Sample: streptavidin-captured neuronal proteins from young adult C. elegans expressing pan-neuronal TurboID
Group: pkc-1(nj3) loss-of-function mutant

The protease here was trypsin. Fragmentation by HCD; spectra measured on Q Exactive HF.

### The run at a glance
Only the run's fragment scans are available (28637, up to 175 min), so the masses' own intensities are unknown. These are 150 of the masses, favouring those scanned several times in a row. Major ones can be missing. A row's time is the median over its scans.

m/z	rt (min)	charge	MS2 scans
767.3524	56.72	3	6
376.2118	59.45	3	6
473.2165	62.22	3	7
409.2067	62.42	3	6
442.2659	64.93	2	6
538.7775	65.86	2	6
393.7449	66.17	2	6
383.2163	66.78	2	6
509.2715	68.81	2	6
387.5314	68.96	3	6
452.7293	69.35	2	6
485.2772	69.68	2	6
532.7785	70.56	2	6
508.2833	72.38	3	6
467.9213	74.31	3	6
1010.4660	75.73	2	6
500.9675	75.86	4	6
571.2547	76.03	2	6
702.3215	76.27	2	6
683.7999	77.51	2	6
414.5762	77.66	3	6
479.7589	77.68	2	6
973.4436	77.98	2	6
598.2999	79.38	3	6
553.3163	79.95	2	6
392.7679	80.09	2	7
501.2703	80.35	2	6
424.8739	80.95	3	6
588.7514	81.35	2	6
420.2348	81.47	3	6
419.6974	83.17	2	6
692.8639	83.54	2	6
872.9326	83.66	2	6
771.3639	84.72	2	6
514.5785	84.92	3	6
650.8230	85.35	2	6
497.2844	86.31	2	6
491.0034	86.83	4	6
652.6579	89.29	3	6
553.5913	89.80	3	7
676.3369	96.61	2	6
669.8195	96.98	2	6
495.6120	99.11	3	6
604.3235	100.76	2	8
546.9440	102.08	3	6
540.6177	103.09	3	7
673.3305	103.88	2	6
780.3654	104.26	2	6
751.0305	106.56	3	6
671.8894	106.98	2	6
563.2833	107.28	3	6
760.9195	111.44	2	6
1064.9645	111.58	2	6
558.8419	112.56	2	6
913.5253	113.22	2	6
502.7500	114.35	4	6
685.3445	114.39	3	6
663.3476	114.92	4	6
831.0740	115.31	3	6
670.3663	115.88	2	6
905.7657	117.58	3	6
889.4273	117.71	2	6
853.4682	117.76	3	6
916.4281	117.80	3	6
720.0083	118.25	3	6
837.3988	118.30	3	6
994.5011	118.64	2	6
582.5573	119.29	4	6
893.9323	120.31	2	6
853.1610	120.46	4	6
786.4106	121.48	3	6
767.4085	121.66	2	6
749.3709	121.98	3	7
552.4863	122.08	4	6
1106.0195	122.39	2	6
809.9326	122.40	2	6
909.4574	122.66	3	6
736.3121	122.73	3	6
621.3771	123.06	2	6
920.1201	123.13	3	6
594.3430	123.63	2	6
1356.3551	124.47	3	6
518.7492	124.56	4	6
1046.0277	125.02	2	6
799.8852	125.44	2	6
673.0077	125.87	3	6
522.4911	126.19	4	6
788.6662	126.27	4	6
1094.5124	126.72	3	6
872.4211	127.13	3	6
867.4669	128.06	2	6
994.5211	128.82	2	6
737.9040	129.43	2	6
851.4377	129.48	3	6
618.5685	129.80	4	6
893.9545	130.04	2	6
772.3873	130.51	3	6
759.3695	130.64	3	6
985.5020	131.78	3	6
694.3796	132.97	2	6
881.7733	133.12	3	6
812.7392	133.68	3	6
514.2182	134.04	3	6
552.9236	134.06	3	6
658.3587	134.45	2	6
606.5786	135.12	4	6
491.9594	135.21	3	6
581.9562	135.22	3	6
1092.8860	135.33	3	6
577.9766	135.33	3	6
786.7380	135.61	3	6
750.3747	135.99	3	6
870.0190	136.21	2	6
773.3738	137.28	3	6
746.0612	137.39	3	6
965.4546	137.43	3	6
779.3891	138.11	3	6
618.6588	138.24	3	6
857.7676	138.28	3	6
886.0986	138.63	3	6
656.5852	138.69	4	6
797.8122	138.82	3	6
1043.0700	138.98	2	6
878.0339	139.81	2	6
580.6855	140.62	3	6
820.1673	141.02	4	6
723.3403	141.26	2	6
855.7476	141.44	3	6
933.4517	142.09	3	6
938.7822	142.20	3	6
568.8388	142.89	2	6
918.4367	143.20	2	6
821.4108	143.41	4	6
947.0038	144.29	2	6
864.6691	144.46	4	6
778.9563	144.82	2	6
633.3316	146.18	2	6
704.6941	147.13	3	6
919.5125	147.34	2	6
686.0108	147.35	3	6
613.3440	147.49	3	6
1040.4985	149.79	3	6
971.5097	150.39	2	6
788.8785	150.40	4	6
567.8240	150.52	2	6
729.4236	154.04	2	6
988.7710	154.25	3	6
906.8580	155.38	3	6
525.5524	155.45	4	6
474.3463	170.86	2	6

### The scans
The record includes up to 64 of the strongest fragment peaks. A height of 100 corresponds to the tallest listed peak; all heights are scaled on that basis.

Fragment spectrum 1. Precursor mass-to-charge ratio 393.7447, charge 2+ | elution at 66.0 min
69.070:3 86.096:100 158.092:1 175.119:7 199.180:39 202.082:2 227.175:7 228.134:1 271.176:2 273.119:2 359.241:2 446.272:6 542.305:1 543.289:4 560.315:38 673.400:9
Explained peaks: 86.096 immonium L/I, 199.180 a2, 560.315 y5, 673.400 y6, 175.119 y1, 227.175 b2, 446.272 y4, 543.289 y5-NH3, 273.119 int. NSA, 271.176 y2-NH3, 202.082 int. NS, 359.241 y3, 542.305 y5-H2O, 158.092 y1-NH3, 228.134 int. IN
Hits: {"IINSALR": "secure"}
From: Methylcrotonoyl-CoA carboxylase subunit alpha, mitochondrial (mccc-1, O45430)

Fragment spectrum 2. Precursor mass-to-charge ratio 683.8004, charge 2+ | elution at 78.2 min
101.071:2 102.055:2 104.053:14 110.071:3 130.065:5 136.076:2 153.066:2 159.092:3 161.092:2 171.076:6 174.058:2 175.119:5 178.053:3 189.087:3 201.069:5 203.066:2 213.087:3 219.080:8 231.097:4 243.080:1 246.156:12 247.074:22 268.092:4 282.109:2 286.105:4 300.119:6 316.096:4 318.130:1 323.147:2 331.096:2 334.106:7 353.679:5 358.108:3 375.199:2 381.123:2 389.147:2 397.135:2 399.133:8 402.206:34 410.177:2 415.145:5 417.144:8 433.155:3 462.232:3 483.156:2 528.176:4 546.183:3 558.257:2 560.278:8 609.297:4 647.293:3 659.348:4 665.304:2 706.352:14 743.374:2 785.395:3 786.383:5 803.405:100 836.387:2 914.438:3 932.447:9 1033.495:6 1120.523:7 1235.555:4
Explained peaks: 803.405 y7, 402.206 y7^2, 247.074 b2, 706.352 y6, 104.053 immonium M, 246.156 y2, 932.447 y8, 219.080 a2, 417.144 b4-H2O, 1120.523 y10, 334.106 b3, 300.119 int. STE-H2O, 171.076 int. ST-H2O, 1033.495 y9, 786.383 y7-NH3, 353.679 y6^2, 175.119 y1, 316.096 b3-H2O, 1235.555 y11, 609.297 y5, 231.097 int. TE, 213.087 int. TE-H2O, 785.395 y7-H2O, 546.183 b5-H2O, 914.438 y8-H2O, 433.155 int. DSTE, 462.232 y4, 189.087 int. ST, 203.066 int. DS, 161.092 int. ST-CO, 102.055 immonium E, 558.257 int. PPFSE, 375.199 y3, 318.130 int. STE
Hits: {"MDSTEPPFSEAR": "secure"}
From: Elongation factor 1-alpha (eef-1A.1, P53013)

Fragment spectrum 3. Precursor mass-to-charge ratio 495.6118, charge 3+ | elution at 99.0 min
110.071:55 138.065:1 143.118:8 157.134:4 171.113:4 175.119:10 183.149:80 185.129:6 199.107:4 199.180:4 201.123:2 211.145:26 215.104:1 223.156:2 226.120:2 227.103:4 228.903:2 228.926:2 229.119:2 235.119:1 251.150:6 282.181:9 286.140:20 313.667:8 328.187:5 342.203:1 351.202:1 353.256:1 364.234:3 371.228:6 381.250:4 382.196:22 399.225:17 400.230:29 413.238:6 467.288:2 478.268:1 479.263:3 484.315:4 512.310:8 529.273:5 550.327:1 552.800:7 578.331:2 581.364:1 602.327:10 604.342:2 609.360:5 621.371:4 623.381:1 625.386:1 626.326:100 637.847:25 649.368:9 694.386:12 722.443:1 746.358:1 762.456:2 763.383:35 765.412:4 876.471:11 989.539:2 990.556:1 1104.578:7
Explained peaks: 626.326 y5, 183.149 a2, 110.071 immonium H, 763.383 y6, 400.230 y3, 211.145 b2, 637.847 y11^2, 382.196 y6^2, 286.140 int. AVD, 399.225 int. LAVD, 694.386 y12^2, 876.471 y7, 175.119 y1, 602.327 y10^2, 282.181 b3, 313.667 y5^2, 143.118 int. AV-CO, 1104.578 y9, 185.129 int. LA, 251.150 int. LH, 529.273 y4, 328.187 int. VDL, 609.360 b6, 171.113 int. AV, 157.134 int. LA-CO, 199.107 int. PE-CO, 381.250 b4, 227.103 int. PE, 479.263 int. DLLH, 364.234 int. LLH, 229.119 int. DL, 223.156 int. LH-CO, 201.123 int. DL-CO, 226.120 int. PQ, 235.119 int. HP, 342.203 int. DLL, 478.268 b5-H2O, 722.443 b7, 581.364 a6, 353.256 a4, 746.358 y6-NH3, 215.104 int. VD
Hits: {"PLAVDLLHPEPQR": "secure"}
From: Small ribosomal subunit protein eS27 (rps-27, Q9TXP0)

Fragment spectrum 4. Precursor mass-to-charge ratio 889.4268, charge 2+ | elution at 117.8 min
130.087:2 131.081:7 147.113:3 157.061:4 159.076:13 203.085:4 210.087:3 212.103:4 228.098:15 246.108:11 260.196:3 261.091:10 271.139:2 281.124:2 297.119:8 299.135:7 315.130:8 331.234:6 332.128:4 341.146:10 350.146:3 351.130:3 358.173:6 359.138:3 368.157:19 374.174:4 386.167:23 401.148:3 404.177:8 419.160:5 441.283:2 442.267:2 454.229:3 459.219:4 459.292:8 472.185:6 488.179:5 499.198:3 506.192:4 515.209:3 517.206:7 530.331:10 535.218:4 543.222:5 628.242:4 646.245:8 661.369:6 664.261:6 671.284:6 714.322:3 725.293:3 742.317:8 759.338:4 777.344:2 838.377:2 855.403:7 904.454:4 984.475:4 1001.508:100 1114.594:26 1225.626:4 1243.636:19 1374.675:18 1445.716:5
Explained peaks: 1001.508 y9, 1114.594 y10, 386.167 b5-H2O, 1243.636 y11, 1374.675 y12, 228.098 b3-H2O, 159.076 b2, 246.108 b3, 530.331 y5, 261.091 int. ME, 341.146 int. PNE, 646.245 b7-H2O, 459.292 y4, 315.130 b4-H2O, 404.177 b5, 517.206 b6-H2O, 131.081 a2, 472.185 int. PNEM, 671.284 int. PNEMAQ, 331.234 y3, 664.261 b7, 661.369 y6, 419.160 int. SAME, 1445.716 y13, 543.222 int. PNEMA, 1225.626 y11-H2O, 332.128 int. AME, 212.103 int. PN, 984.475 y9-NH3, 374.174 int. MEL, 904.454 y8, 759.338 b8-H2O, 535.218 b6, 203.085 int. AM, 260.196 y2, 147.113 y1, 454.229 int. ELPN, 441.283 y4-H2O, 130.087 y1-NH3, 271.139 int. AQA, 442.267 y4-NH3, 777.344 b8
Hits: {"SASSAMELPNEMAQALK": "secure"}
From: Acetyl-CoA carboxylase (pod-2, H2L0M0)

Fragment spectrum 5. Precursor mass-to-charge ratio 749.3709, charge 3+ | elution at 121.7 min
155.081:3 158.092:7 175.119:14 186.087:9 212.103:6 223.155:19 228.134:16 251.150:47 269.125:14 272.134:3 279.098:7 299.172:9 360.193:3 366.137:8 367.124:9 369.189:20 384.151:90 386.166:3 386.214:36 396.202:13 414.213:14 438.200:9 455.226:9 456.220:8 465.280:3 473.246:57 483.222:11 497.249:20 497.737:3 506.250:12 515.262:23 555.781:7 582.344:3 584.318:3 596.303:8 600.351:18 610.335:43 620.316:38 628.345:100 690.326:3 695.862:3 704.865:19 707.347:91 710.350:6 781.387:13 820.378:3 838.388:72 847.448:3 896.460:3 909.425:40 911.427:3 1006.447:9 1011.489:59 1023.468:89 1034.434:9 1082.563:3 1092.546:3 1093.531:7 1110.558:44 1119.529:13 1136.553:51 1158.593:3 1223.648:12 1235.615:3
Explained peaks: 628.345 b5, 707.347 y6, 384.151 int. PGND, 1023.468 y9, 838.388 y7, 1011.489 b9, 473.246 y4, 1136.553 y10, 251.150 b2, 1110.558 b10, 610.335 b5-H2O, 909.425 y8, 620.316 y5, 386.214 y3, 515.262 b4, 369.189 y3-NH3, 497.249 b4-H2O, 704.865 b13^2, 223.155 a2, 600.351 a5, 228.134 int. IN, 175.119 y1, 414.213 b3, 269.125 int. PGN, 396.202 b3-H2O, 1119.529 y10-NH3, 1223.648 b11, 506.250 b9^2, 483.222 int. PGNDV, 1006.447 y9-NH3, 186.087 int. NA, 299.172 int. INA, 456.220 y4-NH3, 596.303 int. PGNDVI, 555.781 b10^2, 158.092 y1-NH3, 1093.531 b10-NH3, 212.103 int. PN, 1092.546 b10-H2O, 155.081 int. PG, 386.166 int. GNDV, 497.737 b9-NH3^2, 1082.563 a10, 820.378 y7-H2O, 690.326 y6-NH3, 1235.615 y11, 695.862 b13-H2O^2, 896.460 b8, 272.134 y2-NH3
Hits: {"HLYTLPGNDVINAMSFSPNR": "secure"}
From: Small ribosomal subunit protein RACK1 (rack-1, Q21215)

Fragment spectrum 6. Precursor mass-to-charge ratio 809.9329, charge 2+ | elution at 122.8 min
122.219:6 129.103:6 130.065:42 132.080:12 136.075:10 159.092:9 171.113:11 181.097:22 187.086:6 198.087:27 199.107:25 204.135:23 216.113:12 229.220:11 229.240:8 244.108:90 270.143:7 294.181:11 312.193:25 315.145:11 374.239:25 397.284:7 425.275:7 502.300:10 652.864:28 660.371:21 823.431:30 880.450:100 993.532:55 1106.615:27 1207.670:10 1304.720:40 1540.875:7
Explained peaks: 880.450 y9, 244.108 b2, 993.532 y10, 1304.720 y13, 823.431 y8, 652.864 y13^2, 1106.615 y11, 199.107 int. PT, 312.193 int. PTL, 374.239 y4, 204.135 y2, 181.097 int. PT-H2O, 660.371 y7, 216.113 a2, 171.113 int. LG, 294.181 int. PTL-H2O, 315.145 b3, 1207.670 y12, 136.075 immonium Y, 502.300 y5, 159.092 immonium W, 425.275 int. PTLL, 270.143 int. APT, 129.103 y1-H2O
Hits: {"GWAPTLLGYSAQGLGK": "secure"}
From: Phosphate carrier protein, mitochondrial (F01G4.6, P40614)

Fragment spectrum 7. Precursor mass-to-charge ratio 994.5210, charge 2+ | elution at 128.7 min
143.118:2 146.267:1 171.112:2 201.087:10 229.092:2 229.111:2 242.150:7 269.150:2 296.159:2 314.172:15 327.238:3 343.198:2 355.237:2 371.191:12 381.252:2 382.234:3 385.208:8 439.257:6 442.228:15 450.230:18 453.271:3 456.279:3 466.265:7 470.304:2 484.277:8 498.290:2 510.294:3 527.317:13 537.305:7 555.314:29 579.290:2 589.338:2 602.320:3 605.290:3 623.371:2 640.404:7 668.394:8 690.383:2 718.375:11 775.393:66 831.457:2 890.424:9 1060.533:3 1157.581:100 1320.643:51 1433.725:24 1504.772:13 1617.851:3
Explained peaks: 1157.581 y11, 775.393 y7, 1320.643 y12, 555.314 b6, 1433.725 y13, 450.230 y4, 314.172 int. IAE, 1504.772 y14, 527.317 a6, 371.191 b4, 201.087 int. AE, 890.424 y8, 484.277 b5, 385.208 int. AELA, 668.394 b7, 242.150 b3, 640.404 a7, 466.265 b5-H2O, 537.305 b6-H2O, 1617.851 y15, 1060.533 y10, 456.279 a5, 831.457 b8, 296.159 int. IAE-H2O, 143.118 a2, 579.290 y11^2, 343.198 a4, 171.112 b2
Hits: {"GIAELAIYPAVDPLDSTSR": "secure"}
From: ATP synthase subunit beta, mitochondrial (atp-2, P46561)

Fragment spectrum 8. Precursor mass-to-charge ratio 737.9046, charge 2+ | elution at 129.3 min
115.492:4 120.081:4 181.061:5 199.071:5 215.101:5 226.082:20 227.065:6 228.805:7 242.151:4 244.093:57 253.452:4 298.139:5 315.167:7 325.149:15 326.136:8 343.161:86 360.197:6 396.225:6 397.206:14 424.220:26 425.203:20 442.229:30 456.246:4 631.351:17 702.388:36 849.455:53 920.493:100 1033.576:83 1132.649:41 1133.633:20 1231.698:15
Explained peaks: 920.493 y9, 343.161 b3, 1033.576 y10, 244.093 b2, 849.455 y8, 1132.649 y11, 702.388 y7, 442.229 b4, 424.220 b4-H2O, 226.082 b2-H2O, 425.203 b4-NH3, 631.351 y6, 325.149 b3-H2O, 326.136 b3-NH3, 315.167 a3, 360.197 y3, 227.065 b2-NH3, 215.101 int. DV, 120.081 immonium F
Hits: {"QDVVIAFASALNAR": "secure"}
From: Propionyl-CoA carboxylase alpha chain, mitochondrial (pcca-1, Q19842)

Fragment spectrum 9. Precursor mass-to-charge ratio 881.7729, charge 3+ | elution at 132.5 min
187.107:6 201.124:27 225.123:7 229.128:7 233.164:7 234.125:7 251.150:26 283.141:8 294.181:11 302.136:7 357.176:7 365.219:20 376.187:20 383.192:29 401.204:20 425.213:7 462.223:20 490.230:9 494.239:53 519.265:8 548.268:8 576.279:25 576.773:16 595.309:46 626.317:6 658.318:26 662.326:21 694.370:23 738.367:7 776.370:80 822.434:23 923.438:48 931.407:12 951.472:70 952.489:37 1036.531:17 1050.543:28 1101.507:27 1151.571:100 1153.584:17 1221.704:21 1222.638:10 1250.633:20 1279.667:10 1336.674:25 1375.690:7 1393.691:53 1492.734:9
Explained peaks: 1151.571 y10, 776.370 b8, 951.472 y8, 494.239 b5, 1393.691 y14, 923.438 b9, 595.309 y5, 1050.543 y9, 201.124 int. TV, 658.318 int. PANFLD, 251.150 b2, 576.279 b11^2, 1336.674 y13, 694.370 y6, 822.434 y7, 662.326 b7, 365.219 y3, 376.187 int. FLD, 462.223 b9^2, 401.204 int. ATVE, 1250.633 b12, 1036.531 b10, 294.181 y2, 1279.667 y12, 1222.638 y11, 1492.734 b16, 490.230 int. NFLD, 283.141 int. PAN, 1375.690 y14-H2O, 302.136 int. TEA, 738.367 y15-NH3^2, 357.176 int. VEQ
Hits: {"LHGGEPANFLDVGGGATVEQVTEAFK": "secure"}
From: Succinate--CoA ligase [ADP-forming] subunit beta, mitochondrial (suca-1, P53588)

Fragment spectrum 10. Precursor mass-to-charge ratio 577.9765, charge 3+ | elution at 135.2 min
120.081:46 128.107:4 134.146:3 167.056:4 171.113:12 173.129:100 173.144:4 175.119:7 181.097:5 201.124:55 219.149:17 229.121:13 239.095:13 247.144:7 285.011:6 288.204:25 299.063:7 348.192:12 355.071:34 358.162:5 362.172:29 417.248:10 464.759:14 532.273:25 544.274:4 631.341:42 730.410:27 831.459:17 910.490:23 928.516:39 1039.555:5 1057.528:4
Explained peaks: 173.129 a2, 201.124 b2, 120.081 immonium F, 631.341 y5, 928.516 y8, 362.172 int. FVD, 730.410 y6, 532.273 y4, 288.204 y2, 219.149 int. FV-CO, 831.459 y7, 464.759 y8^2, 229.121 int. DL, 348.192 b3, 417.248 y3, 175.119 y1, 247.144 int. FV, 358.162 int. DLE, 544.274 b5-H2O
Hits: {"SIFVDLEPTVVDEIR": "secure"}
From: Tubulin alpha-2 chain (tba-2, P34690)

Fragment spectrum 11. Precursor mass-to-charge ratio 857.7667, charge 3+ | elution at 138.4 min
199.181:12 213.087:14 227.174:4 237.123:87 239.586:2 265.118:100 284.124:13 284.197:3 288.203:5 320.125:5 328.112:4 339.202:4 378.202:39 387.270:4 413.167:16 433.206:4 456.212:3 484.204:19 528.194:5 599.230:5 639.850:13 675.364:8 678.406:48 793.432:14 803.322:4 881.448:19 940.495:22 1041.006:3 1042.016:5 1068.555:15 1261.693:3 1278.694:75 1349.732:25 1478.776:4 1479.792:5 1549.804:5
Explained peaks: 265.118 b2, 237.123 a2, 1278.694 y11, 678.406 y6, 378.202 b3, 1349.732 y12, 940.495 y8, 881.448 y16^2, 484.204 int. PDAEA, 413.167 int. PDAE, 1068.555 y9, 213.087 int. DP, 793.432 y7, 284.124 int. PDA, 639.850 y11^2, 199.181 int. LL-CO, 675.364 y12^2, 288.203 y2, 1549.804 y14, 320.125 int. GFD, 1479.792 y13 M+1, 1478.776 y13, 339.202 int. PLQ, 227.174 int. LL, 433.206 int. LGFD, 387.270 y3, 328.112 int. DPD, 1041.006 y19^2, 284.197 int. LLG
Hits: {"TYLLGFDPDAEAPLQFDGPHVIR": "secure"}
From: Nucleosome assembly protein 1-like 1 (nap-1, Q19007)

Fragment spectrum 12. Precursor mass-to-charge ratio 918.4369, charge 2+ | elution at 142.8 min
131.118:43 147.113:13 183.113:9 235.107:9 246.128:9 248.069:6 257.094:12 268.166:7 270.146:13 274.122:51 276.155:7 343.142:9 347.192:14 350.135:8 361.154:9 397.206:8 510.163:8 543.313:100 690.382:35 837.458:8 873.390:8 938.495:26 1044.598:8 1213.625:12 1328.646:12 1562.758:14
Explained peaks: 543.313 y5, 274.122 b2, 690.382 y6, 938.495 y8, 347.192 y3, 1562.758 y13, 147.113 y1, 1213.625 y10, 1328.646 y11, 246.128 a2, 343.142 b3-H2O, 235.107 int. SF, 361.154 b3, 350.135 int. SFD, 837.458 y7, 397.206 int. PVAE, 510.163 int. C(cam)SFD, 276.155 y2, 268.166 int. PVA, 248.069 int. C(cam)S
Hits: {"LC(cam)SFDFQTFFPVAEK": "secure"}
From: Carbonic anhydrase (cah-6, O02637)

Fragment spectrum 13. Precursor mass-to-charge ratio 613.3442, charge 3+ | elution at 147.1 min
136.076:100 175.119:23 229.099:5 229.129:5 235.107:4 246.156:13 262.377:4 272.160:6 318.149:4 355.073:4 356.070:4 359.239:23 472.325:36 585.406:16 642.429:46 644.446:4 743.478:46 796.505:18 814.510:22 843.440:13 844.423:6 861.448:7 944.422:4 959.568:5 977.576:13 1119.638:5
Explained peaks: 136.076 immonium Y, 642.429 y6, 743.478 y7, 472.325 y4, 175.119 y1, 359.239 y3, 814.510 y8, 796.505 y8-H2O, 585.406 y5, 843.440 b9-H2O, 977.576 y9, 246.156 y2, 861.448 b9, 844.423 b9-NH3, 272.160 int. GLT, 959.568 y9-H2O, 1119.638 y11, 229.129 y2-NH3, 235.107 int. YA
Hits: {"VGLTNYAAAYATGLLLAR": "secure"}
From: Large ribosomal subunit protein uL18 (rpl-5, P49405)

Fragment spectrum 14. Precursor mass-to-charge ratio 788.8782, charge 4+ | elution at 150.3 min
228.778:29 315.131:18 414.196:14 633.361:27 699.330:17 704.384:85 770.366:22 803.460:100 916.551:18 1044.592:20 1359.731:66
Explained peaks: 803.460 y8, 704.384 y7, 1359.731 y14, 633.361 y6, 770.366 b9, 1044.592 y11, 315.131 b4, 916.551 y9, 699.330 b8, 414.196 b5
Hits: {"AGADVVDAAVDSMSGMTSQPSMGAIVASLQGTK": "probable"}
From: Pyruvate carboxylase 1 (pyc-1, O17732)

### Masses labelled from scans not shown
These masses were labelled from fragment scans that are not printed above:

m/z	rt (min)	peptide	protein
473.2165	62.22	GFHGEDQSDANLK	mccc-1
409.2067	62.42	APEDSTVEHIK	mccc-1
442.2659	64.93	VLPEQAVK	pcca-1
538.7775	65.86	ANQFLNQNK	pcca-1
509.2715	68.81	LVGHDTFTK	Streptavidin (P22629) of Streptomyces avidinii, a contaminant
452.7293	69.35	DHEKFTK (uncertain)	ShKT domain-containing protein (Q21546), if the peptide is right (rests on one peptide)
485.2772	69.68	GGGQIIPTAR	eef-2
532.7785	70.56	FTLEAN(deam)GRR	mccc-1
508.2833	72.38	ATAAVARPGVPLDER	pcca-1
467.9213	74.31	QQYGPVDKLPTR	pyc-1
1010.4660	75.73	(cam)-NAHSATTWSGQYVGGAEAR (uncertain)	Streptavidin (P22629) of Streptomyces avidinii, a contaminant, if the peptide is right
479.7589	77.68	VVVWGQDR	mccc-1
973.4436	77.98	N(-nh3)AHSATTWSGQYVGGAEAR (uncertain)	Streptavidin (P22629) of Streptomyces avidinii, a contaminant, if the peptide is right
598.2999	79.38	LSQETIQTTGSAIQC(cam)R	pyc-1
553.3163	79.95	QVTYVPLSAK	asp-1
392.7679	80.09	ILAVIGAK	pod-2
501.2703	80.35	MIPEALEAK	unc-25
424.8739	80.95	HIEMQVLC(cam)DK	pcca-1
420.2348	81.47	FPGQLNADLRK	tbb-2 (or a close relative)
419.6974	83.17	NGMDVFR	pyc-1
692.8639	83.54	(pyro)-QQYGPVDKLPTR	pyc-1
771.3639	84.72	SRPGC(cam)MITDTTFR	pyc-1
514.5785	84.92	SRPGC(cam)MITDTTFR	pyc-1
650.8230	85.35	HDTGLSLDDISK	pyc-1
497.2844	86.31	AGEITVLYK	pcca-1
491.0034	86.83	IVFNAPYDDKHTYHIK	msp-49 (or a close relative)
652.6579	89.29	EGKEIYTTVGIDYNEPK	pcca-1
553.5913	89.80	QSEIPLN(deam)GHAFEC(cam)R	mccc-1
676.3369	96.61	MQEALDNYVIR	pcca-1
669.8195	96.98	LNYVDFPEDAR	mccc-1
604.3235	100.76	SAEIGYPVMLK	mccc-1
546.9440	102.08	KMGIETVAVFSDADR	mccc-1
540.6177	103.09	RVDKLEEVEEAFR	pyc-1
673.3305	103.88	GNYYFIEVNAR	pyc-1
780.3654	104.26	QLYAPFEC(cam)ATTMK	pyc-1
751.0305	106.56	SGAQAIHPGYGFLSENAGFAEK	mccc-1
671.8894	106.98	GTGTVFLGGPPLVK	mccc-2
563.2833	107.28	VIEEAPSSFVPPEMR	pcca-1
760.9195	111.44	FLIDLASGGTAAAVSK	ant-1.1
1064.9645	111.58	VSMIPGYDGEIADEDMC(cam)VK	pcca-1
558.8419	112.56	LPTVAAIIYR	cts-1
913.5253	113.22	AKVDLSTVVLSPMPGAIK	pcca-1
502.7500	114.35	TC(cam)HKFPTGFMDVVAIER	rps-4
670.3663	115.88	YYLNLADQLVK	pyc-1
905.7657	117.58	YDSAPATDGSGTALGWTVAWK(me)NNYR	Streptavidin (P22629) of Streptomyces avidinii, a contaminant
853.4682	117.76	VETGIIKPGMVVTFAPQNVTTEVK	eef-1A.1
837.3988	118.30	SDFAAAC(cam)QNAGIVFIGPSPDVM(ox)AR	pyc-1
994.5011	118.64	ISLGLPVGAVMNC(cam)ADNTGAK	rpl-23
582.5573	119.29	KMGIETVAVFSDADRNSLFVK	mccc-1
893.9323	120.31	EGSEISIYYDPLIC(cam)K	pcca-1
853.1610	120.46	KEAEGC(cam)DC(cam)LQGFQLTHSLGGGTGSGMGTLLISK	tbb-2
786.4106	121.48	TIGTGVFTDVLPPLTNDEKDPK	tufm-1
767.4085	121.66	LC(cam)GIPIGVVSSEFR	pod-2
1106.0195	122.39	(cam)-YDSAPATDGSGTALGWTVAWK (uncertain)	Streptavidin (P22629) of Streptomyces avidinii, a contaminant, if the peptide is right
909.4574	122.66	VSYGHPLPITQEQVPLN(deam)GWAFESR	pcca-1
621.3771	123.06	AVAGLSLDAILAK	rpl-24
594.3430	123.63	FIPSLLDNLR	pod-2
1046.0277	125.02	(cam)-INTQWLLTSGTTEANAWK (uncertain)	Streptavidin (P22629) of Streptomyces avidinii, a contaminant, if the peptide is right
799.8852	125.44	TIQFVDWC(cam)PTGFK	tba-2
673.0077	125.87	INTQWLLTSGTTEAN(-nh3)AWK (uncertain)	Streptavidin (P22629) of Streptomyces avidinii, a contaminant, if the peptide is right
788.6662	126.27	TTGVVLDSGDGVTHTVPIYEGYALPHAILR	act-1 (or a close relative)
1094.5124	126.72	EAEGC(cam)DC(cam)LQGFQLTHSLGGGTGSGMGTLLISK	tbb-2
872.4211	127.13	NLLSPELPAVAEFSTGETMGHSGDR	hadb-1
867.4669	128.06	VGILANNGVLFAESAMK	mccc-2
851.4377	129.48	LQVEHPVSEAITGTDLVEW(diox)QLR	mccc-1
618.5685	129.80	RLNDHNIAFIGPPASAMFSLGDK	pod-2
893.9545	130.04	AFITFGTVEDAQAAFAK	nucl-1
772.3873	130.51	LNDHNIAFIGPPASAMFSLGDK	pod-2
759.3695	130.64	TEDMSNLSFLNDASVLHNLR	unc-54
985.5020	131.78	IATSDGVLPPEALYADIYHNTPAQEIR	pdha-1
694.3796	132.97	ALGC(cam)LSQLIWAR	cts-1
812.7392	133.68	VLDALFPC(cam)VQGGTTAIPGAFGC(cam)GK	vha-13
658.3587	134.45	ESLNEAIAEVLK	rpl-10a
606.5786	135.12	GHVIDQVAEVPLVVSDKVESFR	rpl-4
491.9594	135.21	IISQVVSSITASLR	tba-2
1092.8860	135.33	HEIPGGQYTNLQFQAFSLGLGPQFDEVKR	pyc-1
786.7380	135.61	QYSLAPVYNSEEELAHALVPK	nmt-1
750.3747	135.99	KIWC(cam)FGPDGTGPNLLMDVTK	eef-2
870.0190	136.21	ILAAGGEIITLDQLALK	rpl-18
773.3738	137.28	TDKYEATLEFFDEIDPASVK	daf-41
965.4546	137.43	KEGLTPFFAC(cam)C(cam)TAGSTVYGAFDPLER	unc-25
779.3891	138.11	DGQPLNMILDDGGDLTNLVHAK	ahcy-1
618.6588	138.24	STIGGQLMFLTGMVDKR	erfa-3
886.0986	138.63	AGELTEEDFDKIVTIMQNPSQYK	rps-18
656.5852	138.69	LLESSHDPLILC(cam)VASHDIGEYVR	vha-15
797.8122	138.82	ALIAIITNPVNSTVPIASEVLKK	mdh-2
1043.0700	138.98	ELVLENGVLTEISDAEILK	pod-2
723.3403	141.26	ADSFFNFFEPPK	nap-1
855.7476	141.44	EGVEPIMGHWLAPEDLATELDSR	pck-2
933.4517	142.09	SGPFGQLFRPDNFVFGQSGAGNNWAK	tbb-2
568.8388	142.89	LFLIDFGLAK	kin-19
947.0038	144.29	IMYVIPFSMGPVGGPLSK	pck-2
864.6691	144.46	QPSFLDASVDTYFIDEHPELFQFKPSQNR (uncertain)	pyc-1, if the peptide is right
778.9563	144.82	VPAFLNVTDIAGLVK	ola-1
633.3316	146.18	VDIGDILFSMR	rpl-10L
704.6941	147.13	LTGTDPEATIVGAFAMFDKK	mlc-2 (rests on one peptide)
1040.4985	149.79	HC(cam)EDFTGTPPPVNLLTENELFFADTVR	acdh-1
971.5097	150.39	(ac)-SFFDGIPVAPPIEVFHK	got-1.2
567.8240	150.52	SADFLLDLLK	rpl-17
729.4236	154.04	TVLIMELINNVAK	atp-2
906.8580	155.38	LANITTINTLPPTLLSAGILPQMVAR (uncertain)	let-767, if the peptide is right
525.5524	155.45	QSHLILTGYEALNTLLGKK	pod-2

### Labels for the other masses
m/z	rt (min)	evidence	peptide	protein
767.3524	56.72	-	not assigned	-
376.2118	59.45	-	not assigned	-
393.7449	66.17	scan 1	IINSALR	mccc-1
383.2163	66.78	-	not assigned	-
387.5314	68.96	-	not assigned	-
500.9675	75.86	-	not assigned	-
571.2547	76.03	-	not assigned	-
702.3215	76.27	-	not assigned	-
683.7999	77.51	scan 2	MDSTEPPFSEAR	eef-1A.1
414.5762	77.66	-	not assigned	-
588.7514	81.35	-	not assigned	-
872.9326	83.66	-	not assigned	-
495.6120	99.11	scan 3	PLAVDLLHPEPQR	rps-27
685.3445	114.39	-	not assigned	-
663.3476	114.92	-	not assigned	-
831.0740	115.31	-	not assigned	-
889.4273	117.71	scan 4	SASSAMELPNEMAQALK	pod-2
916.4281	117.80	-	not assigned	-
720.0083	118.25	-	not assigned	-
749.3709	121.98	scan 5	HLYTLPGNDVINAMSFSPNR	rack-1
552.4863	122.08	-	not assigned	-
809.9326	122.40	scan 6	GWAPTLLGYSAQGLGK	F01G4.6
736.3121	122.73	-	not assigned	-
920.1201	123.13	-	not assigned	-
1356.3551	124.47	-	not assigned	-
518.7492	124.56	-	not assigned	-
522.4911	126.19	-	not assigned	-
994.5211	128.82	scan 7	GIAELAIYPAVDPLDSTSR	atp-2
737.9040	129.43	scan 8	QDVVIAFASALNAR	pcca-1
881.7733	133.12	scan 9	LHGGEPANFLDVGGGATVEQVTEAFK	suca-1
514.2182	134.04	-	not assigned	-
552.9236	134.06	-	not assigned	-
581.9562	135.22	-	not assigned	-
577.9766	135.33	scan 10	SIFVDLEPTVVDEIR	tba-2
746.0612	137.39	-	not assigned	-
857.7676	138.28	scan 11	TYLLGFDPDAEAPLQFDGPHVIR	nap-1
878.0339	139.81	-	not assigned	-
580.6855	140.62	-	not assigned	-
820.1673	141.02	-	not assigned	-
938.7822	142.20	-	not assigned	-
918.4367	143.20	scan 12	LC(cam)SFDFQTFFPVAEK	cah-6
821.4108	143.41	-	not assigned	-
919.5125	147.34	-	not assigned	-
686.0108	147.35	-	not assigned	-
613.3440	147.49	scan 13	VGLTNYAAAYATGLLLAR	rpl-5
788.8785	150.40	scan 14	AGADVVDAAVDSMSGMTSQPSMGAIVASLQGTK	pyc-1
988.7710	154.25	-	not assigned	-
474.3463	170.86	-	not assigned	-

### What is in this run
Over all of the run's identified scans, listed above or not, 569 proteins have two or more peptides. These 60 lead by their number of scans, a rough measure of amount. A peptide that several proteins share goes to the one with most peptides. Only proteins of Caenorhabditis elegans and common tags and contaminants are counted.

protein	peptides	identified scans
Streptavidin (P22629, Streptomyces avidinii), a common contaminant	38	1230
Propionyl-CoA carboxylase alpha chain, mitochondrial (pcca-1, Q19842)	75	902
Pyruvate carboxylase 1 (pyc-1, O17732)	85	822
Methylcrotonoyl-CoA carboxylase subunit alpha, mitochondrial (mccc-1, O45430)	55	576
Acetyl-CoA carboxylase (pod-2, H2L0M0)	86	262
Tubulin beta-2 chain (tbb-2, P52275)	29	162
Elongation factor 1-alpha (eef-1A.1, P53013)	18	129
Tubulin alpha-2 chain (tba-2, P34690)	23	92
Myosin-4 (unc-54, P02566)	54	83
Elongation factor 2 (eef-2, P29691)	37	83
Heat shock protein hsp-1 (hsp-1, P09446)	29	78
ATP synthase subunit alpha, mitochondrial (atp-1, Q9XXK1)	29	70
Heat shock protein 90 (hsp-90, Q18688)	35	63
ADP/ATP translocase (ant-1.1, O45865)	17	60
Keratin, type II cytoskeletal 1 (KRT1, P04264, Homo sapiens), a common contaminant	29	55
Large ribosomal subunit protein uL4 (rpl-4, O02056)	19	55
Probable methylcrotonoyl-CoA carboxylase beta chain, mitochondrial (mccc-2, P34385)	20	53
Actin-1 (act-1, P0DM41) (or a close relative)	17	49
Large ribosomal subunit protein uL14 (rpl-23, P48158)	12	48
ATP synthase subunit beta, mitochondrial (atp-2, P46561)	19	46
Glutamate decarboxylase 1 (unc-25, G5EDB7)	17	45
Large ribosomal subunit protein uL2 (rpl-8, Q9XVF7)	12	44
Plant Late Embryo Abundant (LEA) related (lea-1, H2FLL1)	30	42
Phosphate carrier protein, mitochondrial (F01G4.6, P40614)	17	42
Small ribosomal subunit protein RACK1 (rack-1, Q21215)	12	42
Aspartic protease 1 (asp-1, G5EEI4)	11	42
Small ribosomal subunit protein eS4 (rps-4, Q9N3X2)	18	40
Large ribosomal subunit protein uL3 (rpl-3, P50880)	15	40
V-type proton ATPase catalytic subunit A (vha-13, Q9XW92)	19	39
AO13 ankyrin (unc-44, Q17343)	30	37
Large ribosomal subunit protein eL6 (rpl-6, P47991)	15	37
Large ribosomal subunit protein uL18 (rpl-5, P49405)	12	37
Large ribosomal subunit protein eL15 (rpl-15, P91374)	8	36
Isocitrate dehydrogenase [NADP] (idh-1, H9G2T4)	16	35
Probable citrate synthase, mitochondrial (cts-1, P34575)	12	35
Large ribosomal subunit protein uL30 (rpl-7, O01802)	17	34
Large ribosomal subunit protein eL20 (rpl-18A, O44480)	11	34
Large ribosomal subunit protein eL33 (rpl-35A, P49180)	10	34
Elongation factor Tu, mitochondrial (tufm-1, G5ECM6)	21	33
Small ribosomal subunit protein uS3 (rps-3, P48152)	17	33
Large ribosomal subunit protein uL16 (rpl-10L, Q09533)	9	33
Phosphoenolpyruvate carboxykinase [GTP] (pck-2, O02286)	16	32
Short/branched chain specific acyl-CoA dehydrogenase, mitochondrial (acdh-1, H2KZG6)	15	32
Glutamate dehydrogenase (gdh-1, Q23621)	19	31
Succinate--CoA ligase [ADP-forming] subunit beta, mitochondrial (suca-1, P53588)	17	30
Large ribosomal subunit protein uL6 (rpl-9, Q95Y90)	6	30
Trypsin (P00761, Sus scrofa), a common contaminant	6	30
Large ribosomal subunit protein eL8 (rpl-7A, Q966C6)	20	29
Probable elongation factor 1-gamma (eef-1G, P54412)	14	29
T-complex protein 1 subunit gamma (cct-3, Q9N4J8)	17	27
Keratin, type I cytoskeletal 10 (KRT10, P13645, Homo sapiens), a common contaminant	17	27
Tr-type G domain-containing protein (erfa-3, O45622)	13	27
F-ATPase gamma subunit (CELE_Y69A2AR.18, Q95XJ0)	12	27
Glyceraldehyde-3-phosphate dehydrogenase 2 (gpd-2, P17329) (or a close relative)	10	27
Large ribosomal subunit protein uL10 (rplp-0, Q93572)	10	27
32 kDa beta-galactoside-binding lectin (lec-1, P36573)	13	26
Small ribosomal subunit protein uS17 (rps-11, Q20206)	12	26
Actin (act-5, O45815)	9	26
Staphylococcal nuclease domain-containing protein 1 (tsn-1, Q19328)	18	25
Major sperm protein 49 (msp-49, Q18461) (or a close relative)	10	25